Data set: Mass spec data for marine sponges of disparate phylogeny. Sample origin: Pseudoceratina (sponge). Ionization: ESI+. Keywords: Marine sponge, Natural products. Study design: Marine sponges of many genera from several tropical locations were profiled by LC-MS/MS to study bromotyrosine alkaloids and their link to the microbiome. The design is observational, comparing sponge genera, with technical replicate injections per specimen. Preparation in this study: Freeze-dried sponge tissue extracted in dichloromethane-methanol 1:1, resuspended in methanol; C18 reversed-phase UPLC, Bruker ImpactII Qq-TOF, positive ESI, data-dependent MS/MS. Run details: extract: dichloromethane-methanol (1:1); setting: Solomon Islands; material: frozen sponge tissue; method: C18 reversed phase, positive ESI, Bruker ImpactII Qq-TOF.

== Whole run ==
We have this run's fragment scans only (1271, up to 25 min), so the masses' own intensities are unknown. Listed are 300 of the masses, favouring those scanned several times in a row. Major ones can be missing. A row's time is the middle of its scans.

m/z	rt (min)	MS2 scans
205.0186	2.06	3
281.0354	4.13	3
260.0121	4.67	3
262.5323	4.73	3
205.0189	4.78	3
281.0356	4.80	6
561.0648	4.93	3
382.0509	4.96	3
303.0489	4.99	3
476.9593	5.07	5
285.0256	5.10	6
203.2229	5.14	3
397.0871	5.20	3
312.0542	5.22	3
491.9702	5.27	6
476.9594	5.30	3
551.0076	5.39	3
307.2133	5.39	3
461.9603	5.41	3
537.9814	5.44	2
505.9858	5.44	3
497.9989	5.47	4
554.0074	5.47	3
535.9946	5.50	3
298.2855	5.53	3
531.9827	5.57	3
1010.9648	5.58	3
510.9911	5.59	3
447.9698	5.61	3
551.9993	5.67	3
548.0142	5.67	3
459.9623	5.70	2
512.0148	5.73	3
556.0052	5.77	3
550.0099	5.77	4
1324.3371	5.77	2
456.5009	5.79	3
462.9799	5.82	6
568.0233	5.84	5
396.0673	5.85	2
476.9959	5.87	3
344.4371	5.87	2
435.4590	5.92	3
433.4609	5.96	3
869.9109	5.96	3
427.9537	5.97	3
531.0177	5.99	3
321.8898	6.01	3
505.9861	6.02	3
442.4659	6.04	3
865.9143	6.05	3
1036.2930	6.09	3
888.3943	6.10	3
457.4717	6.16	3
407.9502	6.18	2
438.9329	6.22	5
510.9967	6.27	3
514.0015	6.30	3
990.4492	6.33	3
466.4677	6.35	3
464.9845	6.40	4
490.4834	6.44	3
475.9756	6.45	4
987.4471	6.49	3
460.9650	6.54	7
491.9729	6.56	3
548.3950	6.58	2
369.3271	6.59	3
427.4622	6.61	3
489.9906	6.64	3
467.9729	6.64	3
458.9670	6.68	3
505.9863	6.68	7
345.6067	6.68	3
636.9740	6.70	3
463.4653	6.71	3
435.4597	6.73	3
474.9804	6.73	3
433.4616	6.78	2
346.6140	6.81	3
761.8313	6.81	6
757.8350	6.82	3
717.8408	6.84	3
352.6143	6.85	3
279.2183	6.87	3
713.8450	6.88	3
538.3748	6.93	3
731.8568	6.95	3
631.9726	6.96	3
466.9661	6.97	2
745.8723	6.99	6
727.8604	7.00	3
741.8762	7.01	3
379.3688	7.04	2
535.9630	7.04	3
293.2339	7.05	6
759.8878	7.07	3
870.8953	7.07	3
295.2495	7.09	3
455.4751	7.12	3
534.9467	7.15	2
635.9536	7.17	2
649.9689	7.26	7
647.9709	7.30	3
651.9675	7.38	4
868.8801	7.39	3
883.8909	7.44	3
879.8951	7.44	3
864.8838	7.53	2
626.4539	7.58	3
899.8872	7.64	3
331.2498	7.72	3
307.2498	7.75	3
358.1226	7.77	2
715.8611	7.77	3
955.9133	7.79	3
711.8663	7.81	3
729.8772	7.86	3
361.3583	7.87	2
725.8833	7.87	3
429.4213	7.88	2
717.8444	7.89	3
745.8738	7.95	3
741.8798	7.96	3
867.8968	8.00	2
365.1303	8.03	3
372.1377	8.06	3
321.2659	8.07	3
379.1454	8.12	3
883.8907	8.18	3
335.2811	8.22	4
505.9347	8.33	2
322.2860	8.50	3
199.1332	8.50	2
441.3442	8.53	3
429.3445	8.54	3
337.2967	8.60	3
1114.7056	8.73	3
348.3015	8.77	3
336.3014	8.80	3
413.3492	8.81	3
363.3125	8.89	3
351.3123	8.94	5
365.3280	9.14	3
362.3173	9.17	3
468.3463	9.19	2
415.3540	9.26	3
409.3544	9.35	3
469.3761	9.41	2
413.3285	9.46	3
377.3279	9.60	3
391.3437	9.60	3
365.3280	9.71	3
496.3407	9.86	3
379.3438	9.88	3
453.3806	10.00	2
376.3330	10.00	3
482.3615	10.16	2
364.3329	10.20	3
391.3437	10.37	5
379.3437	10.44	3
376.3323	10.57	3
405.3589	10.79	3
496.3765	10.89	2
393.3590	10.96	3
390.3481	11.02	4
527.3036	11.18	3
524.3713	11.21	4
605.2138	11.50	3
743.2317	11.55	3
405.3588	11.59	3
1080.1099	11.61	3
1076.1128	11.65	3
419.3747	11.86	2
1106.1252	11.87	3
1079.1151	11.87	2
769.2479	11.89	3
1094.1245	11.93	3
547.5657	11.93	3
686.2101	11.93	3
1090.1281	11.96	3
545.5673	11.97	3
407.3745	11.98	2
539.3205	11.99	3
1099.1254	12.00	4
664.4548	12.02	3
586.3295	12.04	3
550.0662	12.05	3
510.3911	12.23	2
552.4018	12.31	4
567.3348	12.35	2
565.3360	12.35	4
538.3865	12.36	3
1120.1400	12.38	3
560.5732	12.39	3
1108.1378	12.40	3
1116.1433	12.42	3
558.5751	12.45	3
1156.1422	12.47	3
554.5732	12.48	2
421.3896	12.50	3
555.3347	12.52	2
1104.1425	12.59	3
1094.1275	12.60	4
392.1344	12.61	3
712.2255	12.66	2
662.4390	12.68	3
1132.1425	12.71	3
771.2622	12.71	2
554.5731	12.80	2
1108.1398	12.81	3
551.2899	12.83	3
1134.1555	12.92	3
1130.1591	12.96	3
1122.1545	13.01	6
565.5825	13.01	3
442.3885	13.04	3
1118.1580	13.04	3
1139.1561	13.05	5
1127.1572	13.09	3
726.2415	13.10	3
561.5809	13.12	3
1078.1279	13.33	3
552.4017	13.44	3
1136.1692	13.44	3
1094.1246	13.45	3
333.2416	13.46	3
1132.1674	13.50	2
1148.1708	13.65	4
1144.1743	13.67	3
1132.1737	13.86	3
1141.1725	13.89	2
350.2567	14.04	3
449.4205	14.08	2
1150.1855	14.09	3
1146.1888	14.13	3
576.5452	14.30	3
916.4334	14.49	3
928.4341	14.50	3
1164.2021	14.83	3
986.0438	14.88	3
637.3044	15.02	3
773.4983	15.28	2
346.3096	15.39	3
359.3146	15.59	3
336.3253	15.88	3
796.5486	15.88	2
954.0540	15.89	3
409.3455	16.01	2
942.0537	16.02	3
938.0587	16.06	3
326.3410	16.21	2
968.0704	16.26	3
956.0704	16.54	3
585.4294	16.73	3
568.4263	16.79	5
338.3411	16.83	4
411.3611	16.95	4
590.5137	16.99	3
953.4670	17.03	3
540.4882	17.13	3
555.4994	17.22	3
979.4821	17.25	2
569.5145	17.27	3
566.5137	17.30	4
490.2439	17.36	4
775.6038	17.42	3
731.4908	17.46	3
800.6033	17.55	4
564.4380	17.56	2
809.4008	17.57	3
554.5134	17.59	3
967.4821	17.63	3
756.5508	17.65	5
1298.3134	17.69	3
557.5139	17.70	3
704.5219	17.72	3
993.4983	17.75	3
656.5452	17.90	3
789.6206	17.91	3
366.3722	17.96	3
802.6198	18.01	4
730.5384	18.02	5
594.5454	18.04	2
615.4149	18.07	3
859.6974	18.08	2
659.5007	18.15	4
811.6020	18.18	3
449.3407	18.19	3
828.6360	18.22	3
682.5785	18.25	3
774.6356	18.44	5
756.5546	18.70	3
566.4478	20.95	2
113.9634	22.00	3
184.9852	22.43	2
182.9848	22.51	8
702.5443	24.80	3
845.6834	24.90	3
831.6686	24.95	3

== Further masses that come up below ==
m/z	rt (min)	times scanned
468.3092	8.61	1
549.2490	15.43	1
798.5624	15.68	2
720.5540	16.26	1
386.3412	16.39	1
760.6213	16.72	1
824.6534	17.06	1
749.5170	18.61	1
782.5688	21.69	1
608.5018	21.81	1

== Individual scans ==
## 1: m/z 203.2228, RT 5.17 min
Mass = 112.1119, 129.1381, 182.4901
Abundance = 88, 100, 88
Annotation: Likely Spermine, NCCCNCCCCNCCCN (C10H26N4, [M+H]+). Much of the strong signal is not assigned to this ion.

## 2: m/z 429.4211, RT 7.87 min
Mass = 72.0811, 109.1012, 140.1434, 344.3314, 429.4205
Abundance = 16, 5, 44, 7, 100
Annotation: Tentatively CC(C)=CCNCCCCN(CC=C(C)C)CC1C(C)=CCC2C(C)(C)CCCC12C (C29H52N2, [M+H]+). A better scan would help confirm this. Estimated probability 0.67.
Candidates for C29H52N2 [M+H]+, with the chance of each:
  0.67 CC(C)=CCNCCCCN(CC=C(C)C)CC1C(C)=CCC2C(C)(C)CCCC12C
  0.33 other
Peak assignments:
  m/z 429.4205 C29H53N2+ precursor
  m/z 344.3314 C24H42N+ (loss of C5H11N)
  m/z 140.1434 C9H18N+
  m/z 109.1012 C8H13+
  m/z 72.0811 C4H10N+

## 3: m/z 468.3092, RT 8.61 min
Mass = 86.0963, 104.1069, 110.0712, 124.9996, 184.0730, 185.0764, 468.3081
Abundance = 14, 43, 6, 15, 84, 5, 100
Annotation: lysophosphatidylcholine; LPC 14:0; C22H46NO7P; [M+H]+.
Peak assignments:
  m/z 468.3081 C22H47NO7P+ precursor
  m/z 184.0730 C5H15NO4P+
  m/z 124.9996 C2H6O4P+
  m/z 104.1069 C5H14NO+
  m/z 86.0963 C5H12N+

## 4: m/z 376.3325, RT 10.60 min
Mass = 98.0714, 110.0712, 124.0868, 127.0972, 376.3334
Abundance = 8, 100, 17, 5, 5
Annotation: A weak lead: FA 18:1 amide of histamine, C23H41N3O, [M+H]+. A better scan would help confirm this. Estimated probability 0.55.
Peak assignments:
  m/z 376.3334 C23H42N3O+ precursor
  m/z 124.0868 C6H10N3+
  m/z 110.0712 C5H8N3+
  m/z 98.0714 C4H8N3+

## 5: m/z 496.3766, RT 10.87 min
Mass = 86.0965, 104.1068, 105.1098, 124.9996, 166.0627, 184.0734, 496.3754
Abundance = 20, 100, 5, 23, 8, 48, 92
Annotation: Likely the lipid LPC O-17:0 (C25H54NO6P, [M+H]+). Estimated probability 0.79.
Peak assignments:
  m/z 496.3754 C25H55NO6P+ precursor
  m/z 166.0627 C5H13NO3P+
  m/z 124.9996 C2H6O4P+
  m/z 104.1068 C5H14NO+
  m/z 86.0965 C5H12N+

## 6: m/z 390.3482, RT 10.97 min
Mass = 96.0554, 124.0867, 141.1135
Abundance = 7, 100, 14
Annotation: [M+H]+ of C24H43N3O; probably histamine-C19:1, CCCCCCCCC=CCCCCCCCCC(=O)NCCc1ncc[nH]1 or a near isomer. Estimated probability 0.72.
Candidates, with the chance of each:
  0.39 histamine-C19:1, CCCCCCCCC=CCCCCCCCCC(=O)NCCc1ncc[nH]1 as [M+H]+
  0.03 3-(1H-imidazol-5-yl)-2-(octadecylamino)propanoic acid, CCCCCCCCCCCCCCCCCCNC(Cc1cnc[nH]1)C(=O)O as [M+H-H2O]+
  0.58 other
Peak assignments:
  m/z 124.0867 C6H10N3+
  m/z 96.0554 C4H6N3+

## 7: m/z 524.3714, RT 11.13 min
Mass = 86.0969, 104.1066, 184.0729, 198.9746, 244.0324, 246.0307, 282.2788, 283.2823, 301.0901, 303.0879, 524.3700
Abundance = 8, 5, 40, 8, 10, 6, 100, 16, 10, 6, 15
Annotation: Level 3: LPC 18:0 | C26H54NO7P | [M+H]+.
Peak assignments:
  m/z 524.3700 C26H55NO7P+ precursor
  m/z 282.2788 C18H36NO+
  m/z 184.0729 C5H15NO4P+
  m/z 104.1066 C5H14NO+
  m/z 86.0969 C5H12N+

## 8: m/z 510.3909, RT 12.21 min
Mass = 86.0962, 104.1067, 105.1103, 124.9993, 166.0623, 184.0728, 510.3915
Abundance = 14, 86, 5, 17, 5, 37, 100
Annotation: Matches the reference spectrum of LPC O-18:0: C26H56NO6P, ion [M+H]+.
Peak assignments:
  m/z 510.3915 C26H57NO6P+ precursor
  m/z 184.0728 C5H15NO4P+
  m/z 166.0623 C5H13NO3P+
  m/z 124.9993 C2H6O4P+
  m/z 104.1067 C5H14NO+
  m/z 86.0962 C5H12N+

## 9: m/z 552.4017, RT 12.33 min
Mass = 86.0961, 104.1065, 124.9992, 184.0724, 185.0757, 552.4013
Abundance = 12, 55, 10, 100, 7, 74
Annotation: Lipid: LPC 20:0 (C28H58NO7P, [M+H]+). The spectrum gives chain length, not branching or attachment site.
Peak assignments:
  m/z 552.4013 C28H59NO7P+ precursor
  m/z 184.0724 C5H15NO4P+
  m/z 124.9992 C2H6O4P+
  m/z 104.1065 C5H14NO+
  m/z 86.0961 C5H12N+

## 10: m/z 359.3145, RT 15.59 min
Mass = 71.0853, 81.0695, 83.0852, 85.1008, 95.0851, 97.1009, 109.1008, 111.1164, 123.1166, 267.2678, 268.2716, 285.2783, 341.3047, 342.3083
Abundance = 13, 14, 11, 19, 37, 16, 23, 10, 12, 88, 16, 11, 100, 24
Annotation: C21H42O4, [M+H]+: MG 18:0 or an isomer (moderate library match).
Peak assignments:
  m/z 341.3047 C21H41O3+ (loss of H2O)
  m/z 285.2783 C18H37O2+ (loss of C3H6O2)
  m/z 267.2678 C18H35O+ (loss of C3H8O3)
  m/z 123.1166 C9H15+
  m/z 111.1164 C8H15+
  m/z 109.1008 C8H13+
  m/z 97.1009 C7H13+
  m/z 95.0851 C7H11+
  m/z 85.1008 C6H13+
  m/z 83.0852 C6H11+
  m/z 81.0695 C6H9+
  m/z 71.0853 C5H11+

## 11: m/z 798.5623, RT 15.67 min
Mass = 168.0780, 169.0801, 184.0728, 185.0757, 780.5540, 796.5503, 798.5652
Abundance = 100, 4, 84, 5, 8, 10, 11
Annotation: Likely the lipid PC 36:4;O (C44H80NO9P, [M+H]+). Estimated probability 0.74.
Peak assignments:
  m/z 798.5652 C44H81NO9P+ precursor
  m/z 780.5540 C44H79NO8P+ (loss of H2O)
  m/z 184.0728 C5H15NO4P+
  m/z 168.0780 C5H15NO3P+

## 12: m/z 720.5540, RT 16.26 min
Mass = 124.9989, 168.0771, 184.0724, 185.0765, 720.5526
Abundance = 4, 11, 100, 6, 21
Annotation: [M+H]+ of PC 31:0, C39H78NO8P (rule-based lipid annotation).
Peak assignments:
  m/z 720.5526 C39H79NO8P+ precursor
  m/z 184.0724 C5H15NO4P+
  m/z 168.0771 C5H15NO3P+
  m/z 124.9989 C2H6O4P+

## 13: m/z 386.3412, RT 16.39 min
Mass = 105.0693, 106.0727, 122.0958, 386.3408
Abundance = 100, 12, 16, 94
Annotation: A weak lead: FA 18:1 amide of phenethylamine, C26H43NO, [M+H]+. Estimated probability 0.66.
Peak assignments:
  m/z 386.3408 C26H44NO+ precursor
  m/z 122.0958 C8H12N+
  m/z 105.0693 C8H9+

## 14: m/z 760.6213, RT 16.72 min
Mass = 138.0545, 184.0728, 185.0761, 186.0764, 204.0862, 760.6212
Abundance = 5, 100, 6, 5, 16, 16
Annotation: Lipid: PC O-35:1 (C43H86NO7P, [M+H]+). Sum composition; the individual chains are not resolved.
Peak assignments:
  m/z 760.6212 C43H87NO7P+ precursor
  m/z 184.0728 C5H15NO4P+
  m/z 138.0545 C7H8NO2+

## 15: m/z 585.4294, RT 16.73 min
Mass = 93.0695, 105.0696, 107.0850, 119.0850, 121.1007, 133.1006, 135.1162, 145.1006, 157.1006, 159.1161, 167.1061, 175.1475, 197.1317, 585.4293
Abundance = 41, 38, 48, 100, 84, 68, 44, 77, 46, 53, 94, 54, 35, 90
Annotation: Level 3: C40H56O3 | [M+H]+ | Antheraxanthin or isomer | CC(C=CC=C(C)C=CC1=C(C)CC(O)CC1(C)C)=CC=CC=C(C)C=CC=C(C)C=CC12OC1(C)CC(O)CC2(C)C.
Peak assignments:
  m/z 585.4293 C40H57O3+ precursor
  m/z 197.1317 C15H17+
  m/z 175.1475 C13H19+
  m/z 159.1161 C12H15+
  m/z 157.1006 C12H13+
  m/z 145.1006 C11H13+
  m/z 135.1162 C10H15+
  m/z 133.1006 C10H13+
  m/z 121.1007 C9H13+
  m/z 119.0850 C9H11+
  m/z 107.0850 C8H11+
  m/z 105.0696 C8H9+
  m/z 93.0695 C7H9+

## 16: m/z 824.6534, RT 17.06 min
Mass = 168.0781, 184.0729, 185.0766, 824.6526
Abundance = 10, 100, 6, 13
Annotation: [M+H]+ of PC O-40:4, C48H90NO7P (rule-based lipid annotation).
Peak assignments:
  m/z 824.6526 C48H91NO7P+ precursor
  m/z 184.0729 C5H15NO4P+
  m/z 168.0781 C5H15NO3P+

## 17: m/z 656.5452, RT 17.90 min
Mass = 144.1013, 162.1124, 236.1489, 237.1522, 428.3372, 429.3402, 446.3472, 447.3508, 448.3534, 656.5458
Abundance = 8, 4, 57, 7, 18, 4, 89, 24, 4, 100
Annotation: [M+H]+ of DGTS 28:0, C38H73NO7 (rule-based lipid annotation).
Peak assignments:
  m/z 656.5458 C38H74NO7+ precursor
  m/z 446.3472 C24H48NO6+
  m/z 428.3372 C24H46NO5+
  m/z 236.1489 C10H22NO5+
  m/z 162.1124 C7H16NO3+
  m/z 144.1013 C7H14NO2+

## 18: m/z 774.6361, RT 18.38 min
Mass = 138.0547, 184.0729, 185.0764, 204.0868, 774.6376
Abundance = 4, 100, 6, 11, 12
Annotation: [M+H]+ of PC O-36:1, C44H88NO7P (rule-based lipid annotation). Only the total of carbons and double bonds is known.
Peak assignments:
  m/z 774.6376 C44H89NO7P+ precursor
  m/z 184.0729 C5H15NO4P+
  m/z 138.0547 C7H8NO2+

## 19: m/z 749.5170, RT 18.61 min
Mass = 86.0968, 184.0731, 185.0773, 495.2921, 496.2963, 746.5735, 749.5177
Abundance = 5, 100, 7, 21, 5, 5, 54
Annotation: A weak lead: SM 37:7;O3, C42H73N2O7P, [M+H]+. Estimated probability 0.60.
Peak assignments:
  m/z 749.5177 C42H74N2O7P+ precursor
  m/z 495.2921 C26H44N2O5P+
  m/z 184.0731 C5H15NO4P+
  m/z 86.0968 C5H12N+

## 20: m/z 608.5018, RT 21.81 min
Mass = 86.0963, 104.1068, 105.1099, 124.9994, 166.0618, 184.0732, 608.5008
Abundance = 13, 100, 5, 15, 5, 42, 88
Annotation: Lipid LPC O-25:0 (C33H70NO6P, [M+H]+); chains and positions are not fixed. Estimated probability 0.92.
Peak assignments:
  m/z 608.5008 C33H71NO6P+ precursor
  m/z 166.0618 C5H13NO3P+
  m/z 124.9994 C2H6O4P+
  m/z 104.1068 C5H14NO+
  m/z 86.0963 C5H12N+

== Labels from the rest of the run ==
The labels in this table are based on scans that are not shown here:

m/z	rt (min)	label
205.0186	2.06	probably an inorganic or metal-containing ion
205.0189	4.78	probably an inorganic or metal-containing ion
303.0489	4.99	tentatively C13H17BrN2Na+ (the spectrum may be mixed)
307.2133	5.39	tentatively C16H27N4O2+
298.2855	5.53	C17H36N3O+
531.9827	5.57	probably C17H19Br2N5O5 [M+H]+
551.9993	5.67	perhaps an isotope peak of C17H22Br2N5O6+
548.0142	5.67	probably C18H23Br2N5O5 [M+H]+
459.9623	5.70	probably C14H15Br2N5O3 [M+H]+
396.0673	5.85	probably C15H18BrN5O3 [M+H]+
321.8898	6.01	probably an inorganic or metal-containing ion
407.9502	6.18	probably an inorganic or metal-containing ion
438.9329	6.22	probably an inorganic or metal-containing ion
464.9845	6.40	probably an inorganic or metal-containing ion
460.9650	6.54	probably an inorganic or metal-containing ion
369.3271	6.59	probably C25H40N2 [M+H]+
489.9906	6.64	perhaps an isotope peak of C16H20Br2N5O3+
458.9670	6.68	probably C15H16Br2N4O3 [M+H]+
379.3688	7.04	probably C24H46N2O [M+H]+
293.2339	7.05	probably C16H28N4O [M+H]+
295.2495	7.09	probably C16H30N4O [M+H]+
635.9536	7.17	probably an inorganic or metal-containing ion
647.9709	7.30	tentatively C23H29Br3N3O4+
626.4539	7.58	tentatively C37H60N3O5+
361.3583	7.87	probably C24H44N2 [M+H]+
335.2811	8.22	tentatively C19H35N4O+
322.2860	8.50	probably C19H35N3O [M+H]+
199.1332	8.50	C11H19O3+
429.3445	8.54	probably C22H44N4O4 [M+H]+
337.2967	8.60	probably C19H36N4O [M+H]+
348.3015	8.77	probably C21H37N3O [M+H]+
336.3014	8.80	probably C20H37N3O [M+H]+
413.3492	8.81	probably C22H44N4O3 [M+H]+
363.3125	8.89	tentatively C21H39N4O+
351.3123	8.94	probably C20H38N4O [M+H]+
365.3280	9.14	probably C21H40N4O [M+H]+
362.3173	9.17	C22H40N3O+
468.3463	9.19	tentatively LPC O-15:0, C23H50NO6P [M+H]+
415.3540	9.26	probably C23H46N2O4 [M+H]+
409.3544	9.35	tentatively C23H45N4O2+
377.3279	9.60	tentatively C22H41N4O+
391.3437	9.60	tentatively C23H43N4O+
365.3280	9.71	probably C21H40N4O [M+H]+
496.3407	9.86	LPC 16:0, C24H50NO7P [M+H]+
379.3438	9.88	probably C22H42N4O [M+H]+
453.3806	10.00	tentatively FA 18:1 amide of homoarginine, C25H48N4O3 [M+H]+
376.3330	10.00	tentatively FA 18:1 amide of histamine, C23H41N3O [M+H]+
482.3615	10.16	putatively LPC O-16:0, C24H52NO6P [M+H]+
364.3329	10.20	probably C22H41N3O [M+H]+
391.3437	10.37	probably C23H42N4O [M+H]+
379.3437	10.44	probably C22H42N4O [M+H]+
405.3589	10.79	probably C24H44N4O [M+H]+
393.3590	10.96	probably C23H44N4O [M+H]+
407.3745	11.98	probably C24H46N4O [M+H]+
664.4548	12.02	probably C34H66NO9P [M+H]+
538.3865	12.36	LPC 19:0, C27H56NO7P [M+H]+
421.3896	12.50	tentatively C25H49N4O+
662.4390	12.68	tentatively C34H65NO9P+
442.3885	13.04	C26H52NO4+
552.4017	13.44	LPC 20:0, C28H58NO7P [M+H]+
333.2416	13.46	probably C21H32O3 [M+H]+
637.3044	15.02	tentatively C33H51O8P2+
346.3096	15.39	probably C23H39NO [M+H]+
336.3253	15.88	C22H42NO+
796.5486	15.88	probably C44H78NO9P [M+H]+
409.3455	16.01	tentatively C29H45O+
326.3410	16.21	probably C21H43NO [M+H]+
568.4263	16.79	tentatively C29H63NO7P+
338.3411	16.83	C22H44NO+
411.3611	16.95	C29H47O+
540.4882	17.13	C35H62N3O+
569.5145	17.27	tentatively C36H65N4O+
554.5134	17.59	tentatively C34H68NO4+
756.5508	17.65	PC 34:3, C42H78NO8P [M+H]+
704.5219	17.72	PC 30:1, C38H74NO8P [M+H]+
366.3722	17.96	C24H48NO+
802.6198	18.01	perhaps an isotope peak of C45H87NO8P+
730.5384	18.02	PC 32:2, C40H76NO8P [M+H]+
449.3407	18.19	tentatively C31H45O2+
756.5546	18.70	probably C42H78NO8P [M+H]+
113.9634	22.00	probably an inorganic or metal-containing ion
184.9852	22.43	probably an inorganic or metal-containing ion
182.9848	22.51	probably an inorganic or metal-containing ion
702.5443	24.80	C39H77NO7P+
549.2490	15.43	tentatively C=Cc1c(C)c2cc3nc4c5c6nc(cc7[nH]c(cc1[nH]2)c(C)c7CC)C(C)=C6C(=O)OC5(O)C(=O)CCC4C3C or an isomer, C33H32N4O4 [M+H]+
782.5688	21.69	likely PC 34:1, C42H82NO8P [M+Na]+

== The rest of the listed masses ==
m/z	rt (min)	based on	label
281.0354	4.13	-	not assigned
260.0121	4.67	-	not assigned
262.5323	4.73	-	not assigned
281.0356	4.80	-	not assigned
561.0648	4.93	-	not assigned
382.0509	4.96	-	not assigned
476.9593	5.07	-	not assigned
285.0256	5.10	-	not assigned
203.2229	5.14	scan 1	likely Spermine, C10H26N4 [M+H]+ (the spectrum may be mixed)
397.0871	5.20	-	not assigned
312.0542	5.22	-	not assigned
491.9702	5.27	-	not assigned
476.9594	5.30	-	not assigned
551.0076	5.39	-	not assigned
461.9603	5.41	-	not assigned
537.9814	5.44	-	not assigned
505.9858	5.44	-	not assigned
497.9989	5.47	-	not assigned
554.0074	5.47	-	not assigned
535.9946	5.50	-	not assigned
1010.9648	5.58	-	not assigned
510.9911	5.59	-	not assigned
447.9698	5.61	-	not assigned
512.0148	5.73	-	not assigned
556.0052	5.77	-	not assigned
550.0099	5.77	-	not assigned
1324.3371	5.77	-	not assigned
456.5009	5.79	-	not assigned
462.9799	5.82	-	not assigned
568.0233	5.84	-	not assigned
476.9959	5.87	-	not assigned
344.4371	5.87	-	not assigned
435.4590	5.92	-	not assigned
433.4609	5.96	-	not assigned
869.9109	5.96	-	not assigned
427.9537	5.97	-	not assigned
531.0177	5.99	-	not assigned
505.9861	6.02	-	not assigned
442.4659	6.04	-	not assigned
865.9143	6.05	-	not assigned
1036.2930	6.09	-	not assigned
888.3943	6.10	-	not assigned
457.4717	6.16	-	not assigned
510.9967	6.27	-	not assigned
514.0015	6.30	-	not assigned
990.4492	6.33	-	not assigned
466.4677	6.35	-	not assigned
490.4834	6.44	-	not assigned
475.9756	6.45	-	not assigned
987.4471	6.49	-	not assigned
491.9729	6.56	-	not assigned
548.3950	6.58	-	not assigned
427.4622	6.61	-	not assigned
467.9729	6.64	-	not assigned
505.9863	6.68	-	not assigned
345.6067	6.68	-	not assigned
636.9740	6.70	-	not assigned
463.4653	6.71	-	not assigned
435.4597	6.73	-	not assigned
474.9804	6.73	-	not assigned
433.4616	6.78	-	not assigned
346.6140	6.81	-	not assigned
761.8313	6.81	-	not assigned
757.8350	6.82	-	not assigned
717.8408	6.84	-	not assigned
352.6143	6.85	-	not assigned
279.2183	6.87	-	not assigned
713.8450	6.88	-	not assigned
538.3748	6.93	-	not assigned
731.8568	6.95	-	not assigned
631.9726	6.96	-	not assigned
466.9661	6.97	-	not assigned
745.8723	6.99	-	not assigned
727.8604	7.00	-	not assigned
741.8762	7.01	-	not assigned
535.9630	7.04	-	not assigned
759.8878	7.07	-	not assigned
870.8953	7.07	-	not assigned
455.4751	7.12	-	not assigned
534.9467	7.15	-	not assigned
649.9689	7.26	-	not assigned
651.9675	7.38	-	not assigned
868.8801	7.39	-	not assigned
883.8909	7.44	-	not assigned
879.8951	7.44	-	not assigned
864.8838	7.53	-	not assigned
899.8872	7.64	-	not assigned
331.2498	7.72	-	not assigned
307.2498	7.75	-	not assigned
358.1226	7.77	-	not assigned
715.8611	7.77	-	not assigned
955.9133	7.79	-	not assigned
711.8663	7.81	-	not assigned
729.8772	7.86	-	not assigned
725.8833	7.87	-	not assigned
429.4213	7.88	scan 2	tentatively CC(C)=CCNCCCCN(CC=C(C)C)CC1C(C)=CCC2C(C)(C)CCCC12C, C29H52N2 [M+H]+
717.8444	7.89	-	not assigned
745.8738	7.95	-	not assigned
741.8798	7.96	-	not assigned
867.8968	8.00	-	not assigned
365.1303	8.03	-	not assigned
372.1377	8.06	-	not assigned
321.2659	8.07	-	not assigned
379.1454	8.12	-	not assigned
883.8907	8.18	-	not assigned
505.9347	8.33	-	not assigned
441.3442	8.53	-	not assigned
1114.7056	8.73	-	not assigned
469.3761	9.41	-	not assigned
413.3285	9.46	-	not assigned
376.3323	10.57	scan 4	tentatively FA 18:1 amide of histamine, C23H41N3O [M+H]+
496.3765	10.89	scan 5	likely LPC O-17:0, C25H54NO6P [M+H]+
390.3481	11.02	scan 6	likely histamine-C19:1 or an isomer, C24H43N3O [M+H]+
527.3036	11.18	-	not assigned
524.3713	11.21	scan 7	LPC 18:0, C26H54NO7P [M+H]+
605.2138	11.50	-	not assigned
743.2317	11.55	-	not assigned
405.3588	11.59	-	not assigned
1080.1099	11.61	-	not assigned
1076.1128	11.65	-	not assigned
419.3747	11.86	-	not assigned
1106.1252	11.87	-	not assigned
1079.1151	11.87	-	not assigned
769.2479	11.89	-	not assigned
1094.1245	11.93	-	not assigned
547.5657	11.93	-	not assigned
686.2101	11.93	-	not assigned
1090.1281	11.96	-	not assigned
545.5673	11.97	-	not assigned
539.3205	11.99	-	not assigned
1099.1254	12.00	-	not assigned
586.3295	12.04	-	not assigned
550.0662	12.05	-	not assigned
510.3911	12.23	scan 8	putatively LPC O-18:0, C26H56NO6P [M+H]+
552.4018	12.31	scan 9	LPC 20:0, C28H58NO7P [M+H]+
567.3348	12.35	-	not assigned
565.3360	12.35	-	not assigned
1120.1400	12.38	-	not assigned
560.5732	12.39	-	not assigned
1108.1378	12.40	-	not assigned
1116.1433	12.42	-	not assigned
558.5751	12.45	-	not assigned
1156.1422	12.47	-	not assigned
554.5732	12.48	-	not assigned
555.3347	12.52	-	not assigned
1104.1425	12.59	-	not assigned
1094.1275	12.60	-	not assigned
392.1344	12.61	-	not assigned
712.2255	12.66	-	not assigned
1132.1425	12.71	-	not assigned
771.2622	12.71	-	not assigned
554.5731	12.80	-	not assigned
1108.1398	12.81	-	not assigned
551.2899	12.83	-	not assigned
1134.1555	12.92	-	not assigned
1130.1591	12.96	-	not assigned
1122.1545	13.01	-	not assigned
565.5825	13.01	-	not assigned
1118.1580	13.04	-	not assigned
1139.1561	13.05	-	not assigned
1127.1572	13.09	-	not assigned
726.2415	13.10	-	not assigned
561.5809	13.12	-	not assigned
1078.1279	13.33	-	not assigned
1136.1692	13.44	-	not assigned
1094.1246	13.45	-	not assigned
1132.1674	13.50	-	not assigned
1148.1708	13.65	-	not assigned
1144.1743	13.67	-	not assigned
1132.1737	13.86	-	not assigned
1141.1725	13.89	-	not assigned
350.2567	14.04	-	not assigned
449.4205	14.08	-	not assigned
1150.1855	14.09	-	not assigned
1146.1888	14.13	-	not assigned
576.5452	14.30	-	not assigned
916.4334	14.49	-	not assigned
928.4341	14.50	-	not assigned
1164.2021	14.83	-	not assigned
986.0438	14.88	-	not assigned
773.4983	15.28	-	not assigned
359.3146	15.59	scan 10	tentatively MG 18:0 or an isomer, C21H42O4 [M+H]+
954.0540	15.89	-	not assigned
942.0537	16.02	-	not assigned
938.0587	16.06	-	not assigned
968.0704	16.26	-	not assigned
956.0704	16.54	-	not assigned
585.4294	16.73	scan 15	tentatively Antheraxanthin or an isomer, C40H56O3 [M+H]+
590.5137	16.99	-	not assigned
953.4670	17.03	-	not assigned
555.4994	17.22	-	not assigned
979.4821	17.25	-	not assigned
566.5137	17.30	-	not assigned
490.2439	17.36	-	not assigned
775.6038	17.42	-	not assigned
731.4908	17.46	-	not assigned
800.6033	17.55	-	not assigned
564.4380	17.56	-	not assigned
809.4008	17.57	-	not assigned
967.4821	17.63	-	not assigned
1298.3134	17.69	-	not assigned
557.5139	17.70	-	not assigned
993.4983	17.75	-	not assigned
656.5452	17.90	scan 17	DGTS 28:0, C38H73NO7 [M+H]+
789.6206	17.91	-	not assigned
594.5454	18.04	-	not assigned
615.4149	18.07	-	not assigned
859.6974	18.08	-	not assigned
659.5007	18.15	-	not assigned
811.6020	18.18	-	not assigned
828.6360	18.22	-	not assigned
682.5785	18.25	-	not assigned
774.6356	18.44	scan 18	PC O-36:1, C44H88NO7P [M+H]+
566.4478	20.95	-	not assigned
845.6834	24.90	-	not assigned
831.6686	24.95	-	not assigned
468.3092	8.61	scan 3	LPC 14:0, C22H46NO7P [M+H]+
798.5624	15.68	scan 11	likely PC 36:4;O, C44H80NO9P [M+H]+
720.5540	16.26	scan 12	PC 31:0, C39H78NO8P [M+H]+
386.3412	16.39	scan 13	tentatively FA 18:1 amide of phenethylamine, C26H43NO [M+H]+
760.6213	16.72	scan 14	PC O-35:1, C43H86NO7P [M+H]+
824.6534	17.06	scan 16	PC O-40:4, C48H90NO7P [M+H]+
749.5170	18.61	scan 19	tentatively SM 37:7;O3, C42H73N2O7P [M+H]+
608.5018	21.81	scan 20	LPC O-25:0, C33H70NO6P [M+H]+

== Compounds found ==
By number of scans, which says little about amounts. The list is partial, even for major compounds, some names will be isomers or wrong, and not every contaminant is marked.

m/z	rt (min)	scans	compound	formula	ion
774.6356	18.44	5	PC O-36:1	C44H88NO7P	[M+H]+
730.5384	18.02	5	PC 32:2	C40H76NO8P	[M+H]+
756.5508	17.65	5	PC 34:3	C42H78NO8P	[M+H]+
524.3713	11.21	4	LPC 18:0	C26H54NO7P	[M+H]+
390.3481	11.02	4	likely histamine-C19:1 or an isomer	C24H43N3O	[M+H]+
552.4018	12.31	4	LPC 20:0	C28H58NO7P	[M+H]+
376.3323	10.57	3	tentatively FA 18:1 amide of histamine	C23H41N3O	[M+H]+
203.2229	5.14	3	likely Spermine (the spectrum may be mixed)	C10H26N4	[M+H]+
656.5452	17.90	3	DGTS 28:0	C38H73NO7	[M+H]+
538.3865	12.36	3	LPC 19:0	C27H56NO7P	[M+H]+
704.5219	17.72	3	PC 30:1	C38H74NO8P	[M+H]+
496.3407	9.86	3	LPC 16:0	C24H50NO7P	[M+H]+
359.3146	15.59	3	tentatively MG 18:0 or an isomer	C21H42O4	[M+H]+
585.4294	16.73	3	tentatively Antheraxanthin or an isomer	C40H56O3	[M+H]+
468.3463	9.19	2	tentatively LPC O-15:0	C23H50NO6P	[M+H]+
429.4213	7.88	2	tentatively CC(C)=CCNCCCCN(CC=C(C)C)CC1C(C)=CCC2C(C)(C)CCCC12C	C29H52N2	[M+H]+
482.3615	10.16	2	putatively LPC O-16:0	C24H52NO6P	[M+H]+
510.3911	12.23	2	putatively LPC O-18:0	C26H56NO6P	[M+H]+
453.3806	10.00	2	tentatively FA 18:1 amide of homoarginine	C25H48N4O3	[M+H]+
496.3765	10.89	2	likely LPC O-17:0	C25H54NO6P	[M+H]+
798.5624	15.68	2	likely PC 36:4;O	C44H80NO9P	[M+H]+
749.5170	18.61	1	tentatively SM 37:7;O3	C42H73N2O7P	[M+H]+
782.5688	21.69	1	likely PC 34:1	C42H82NO8P	[M+Na]+
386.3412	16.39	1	tentatively FA 18:1 amide of phenethylamine	C26H43NO	[M+H]+
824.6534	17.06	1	PC O-40:4	C48H90NO7P	[M+H]+
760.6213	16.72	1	PC O-35:1	C43H86NO7P	[M+H]+
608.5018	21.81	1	LPC O-25:0	C33H70NO6P	[M+H]+
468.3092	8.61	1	LPC 14:0	C22H46NO7P	[M+H]+
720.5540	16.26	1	PC 31:0	C39H78NO8P	[M+H]+
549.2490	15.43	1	tentatively C=Cc1c(C)c2cc3nc4c5c6nc(cc7[nH]c(cc1[nH]2)c(C)c7CC)C(C)=C6C(=O)OC5(O)C(=O)CCC4C3C or an isomer	C33H32N4O4	[M+H]+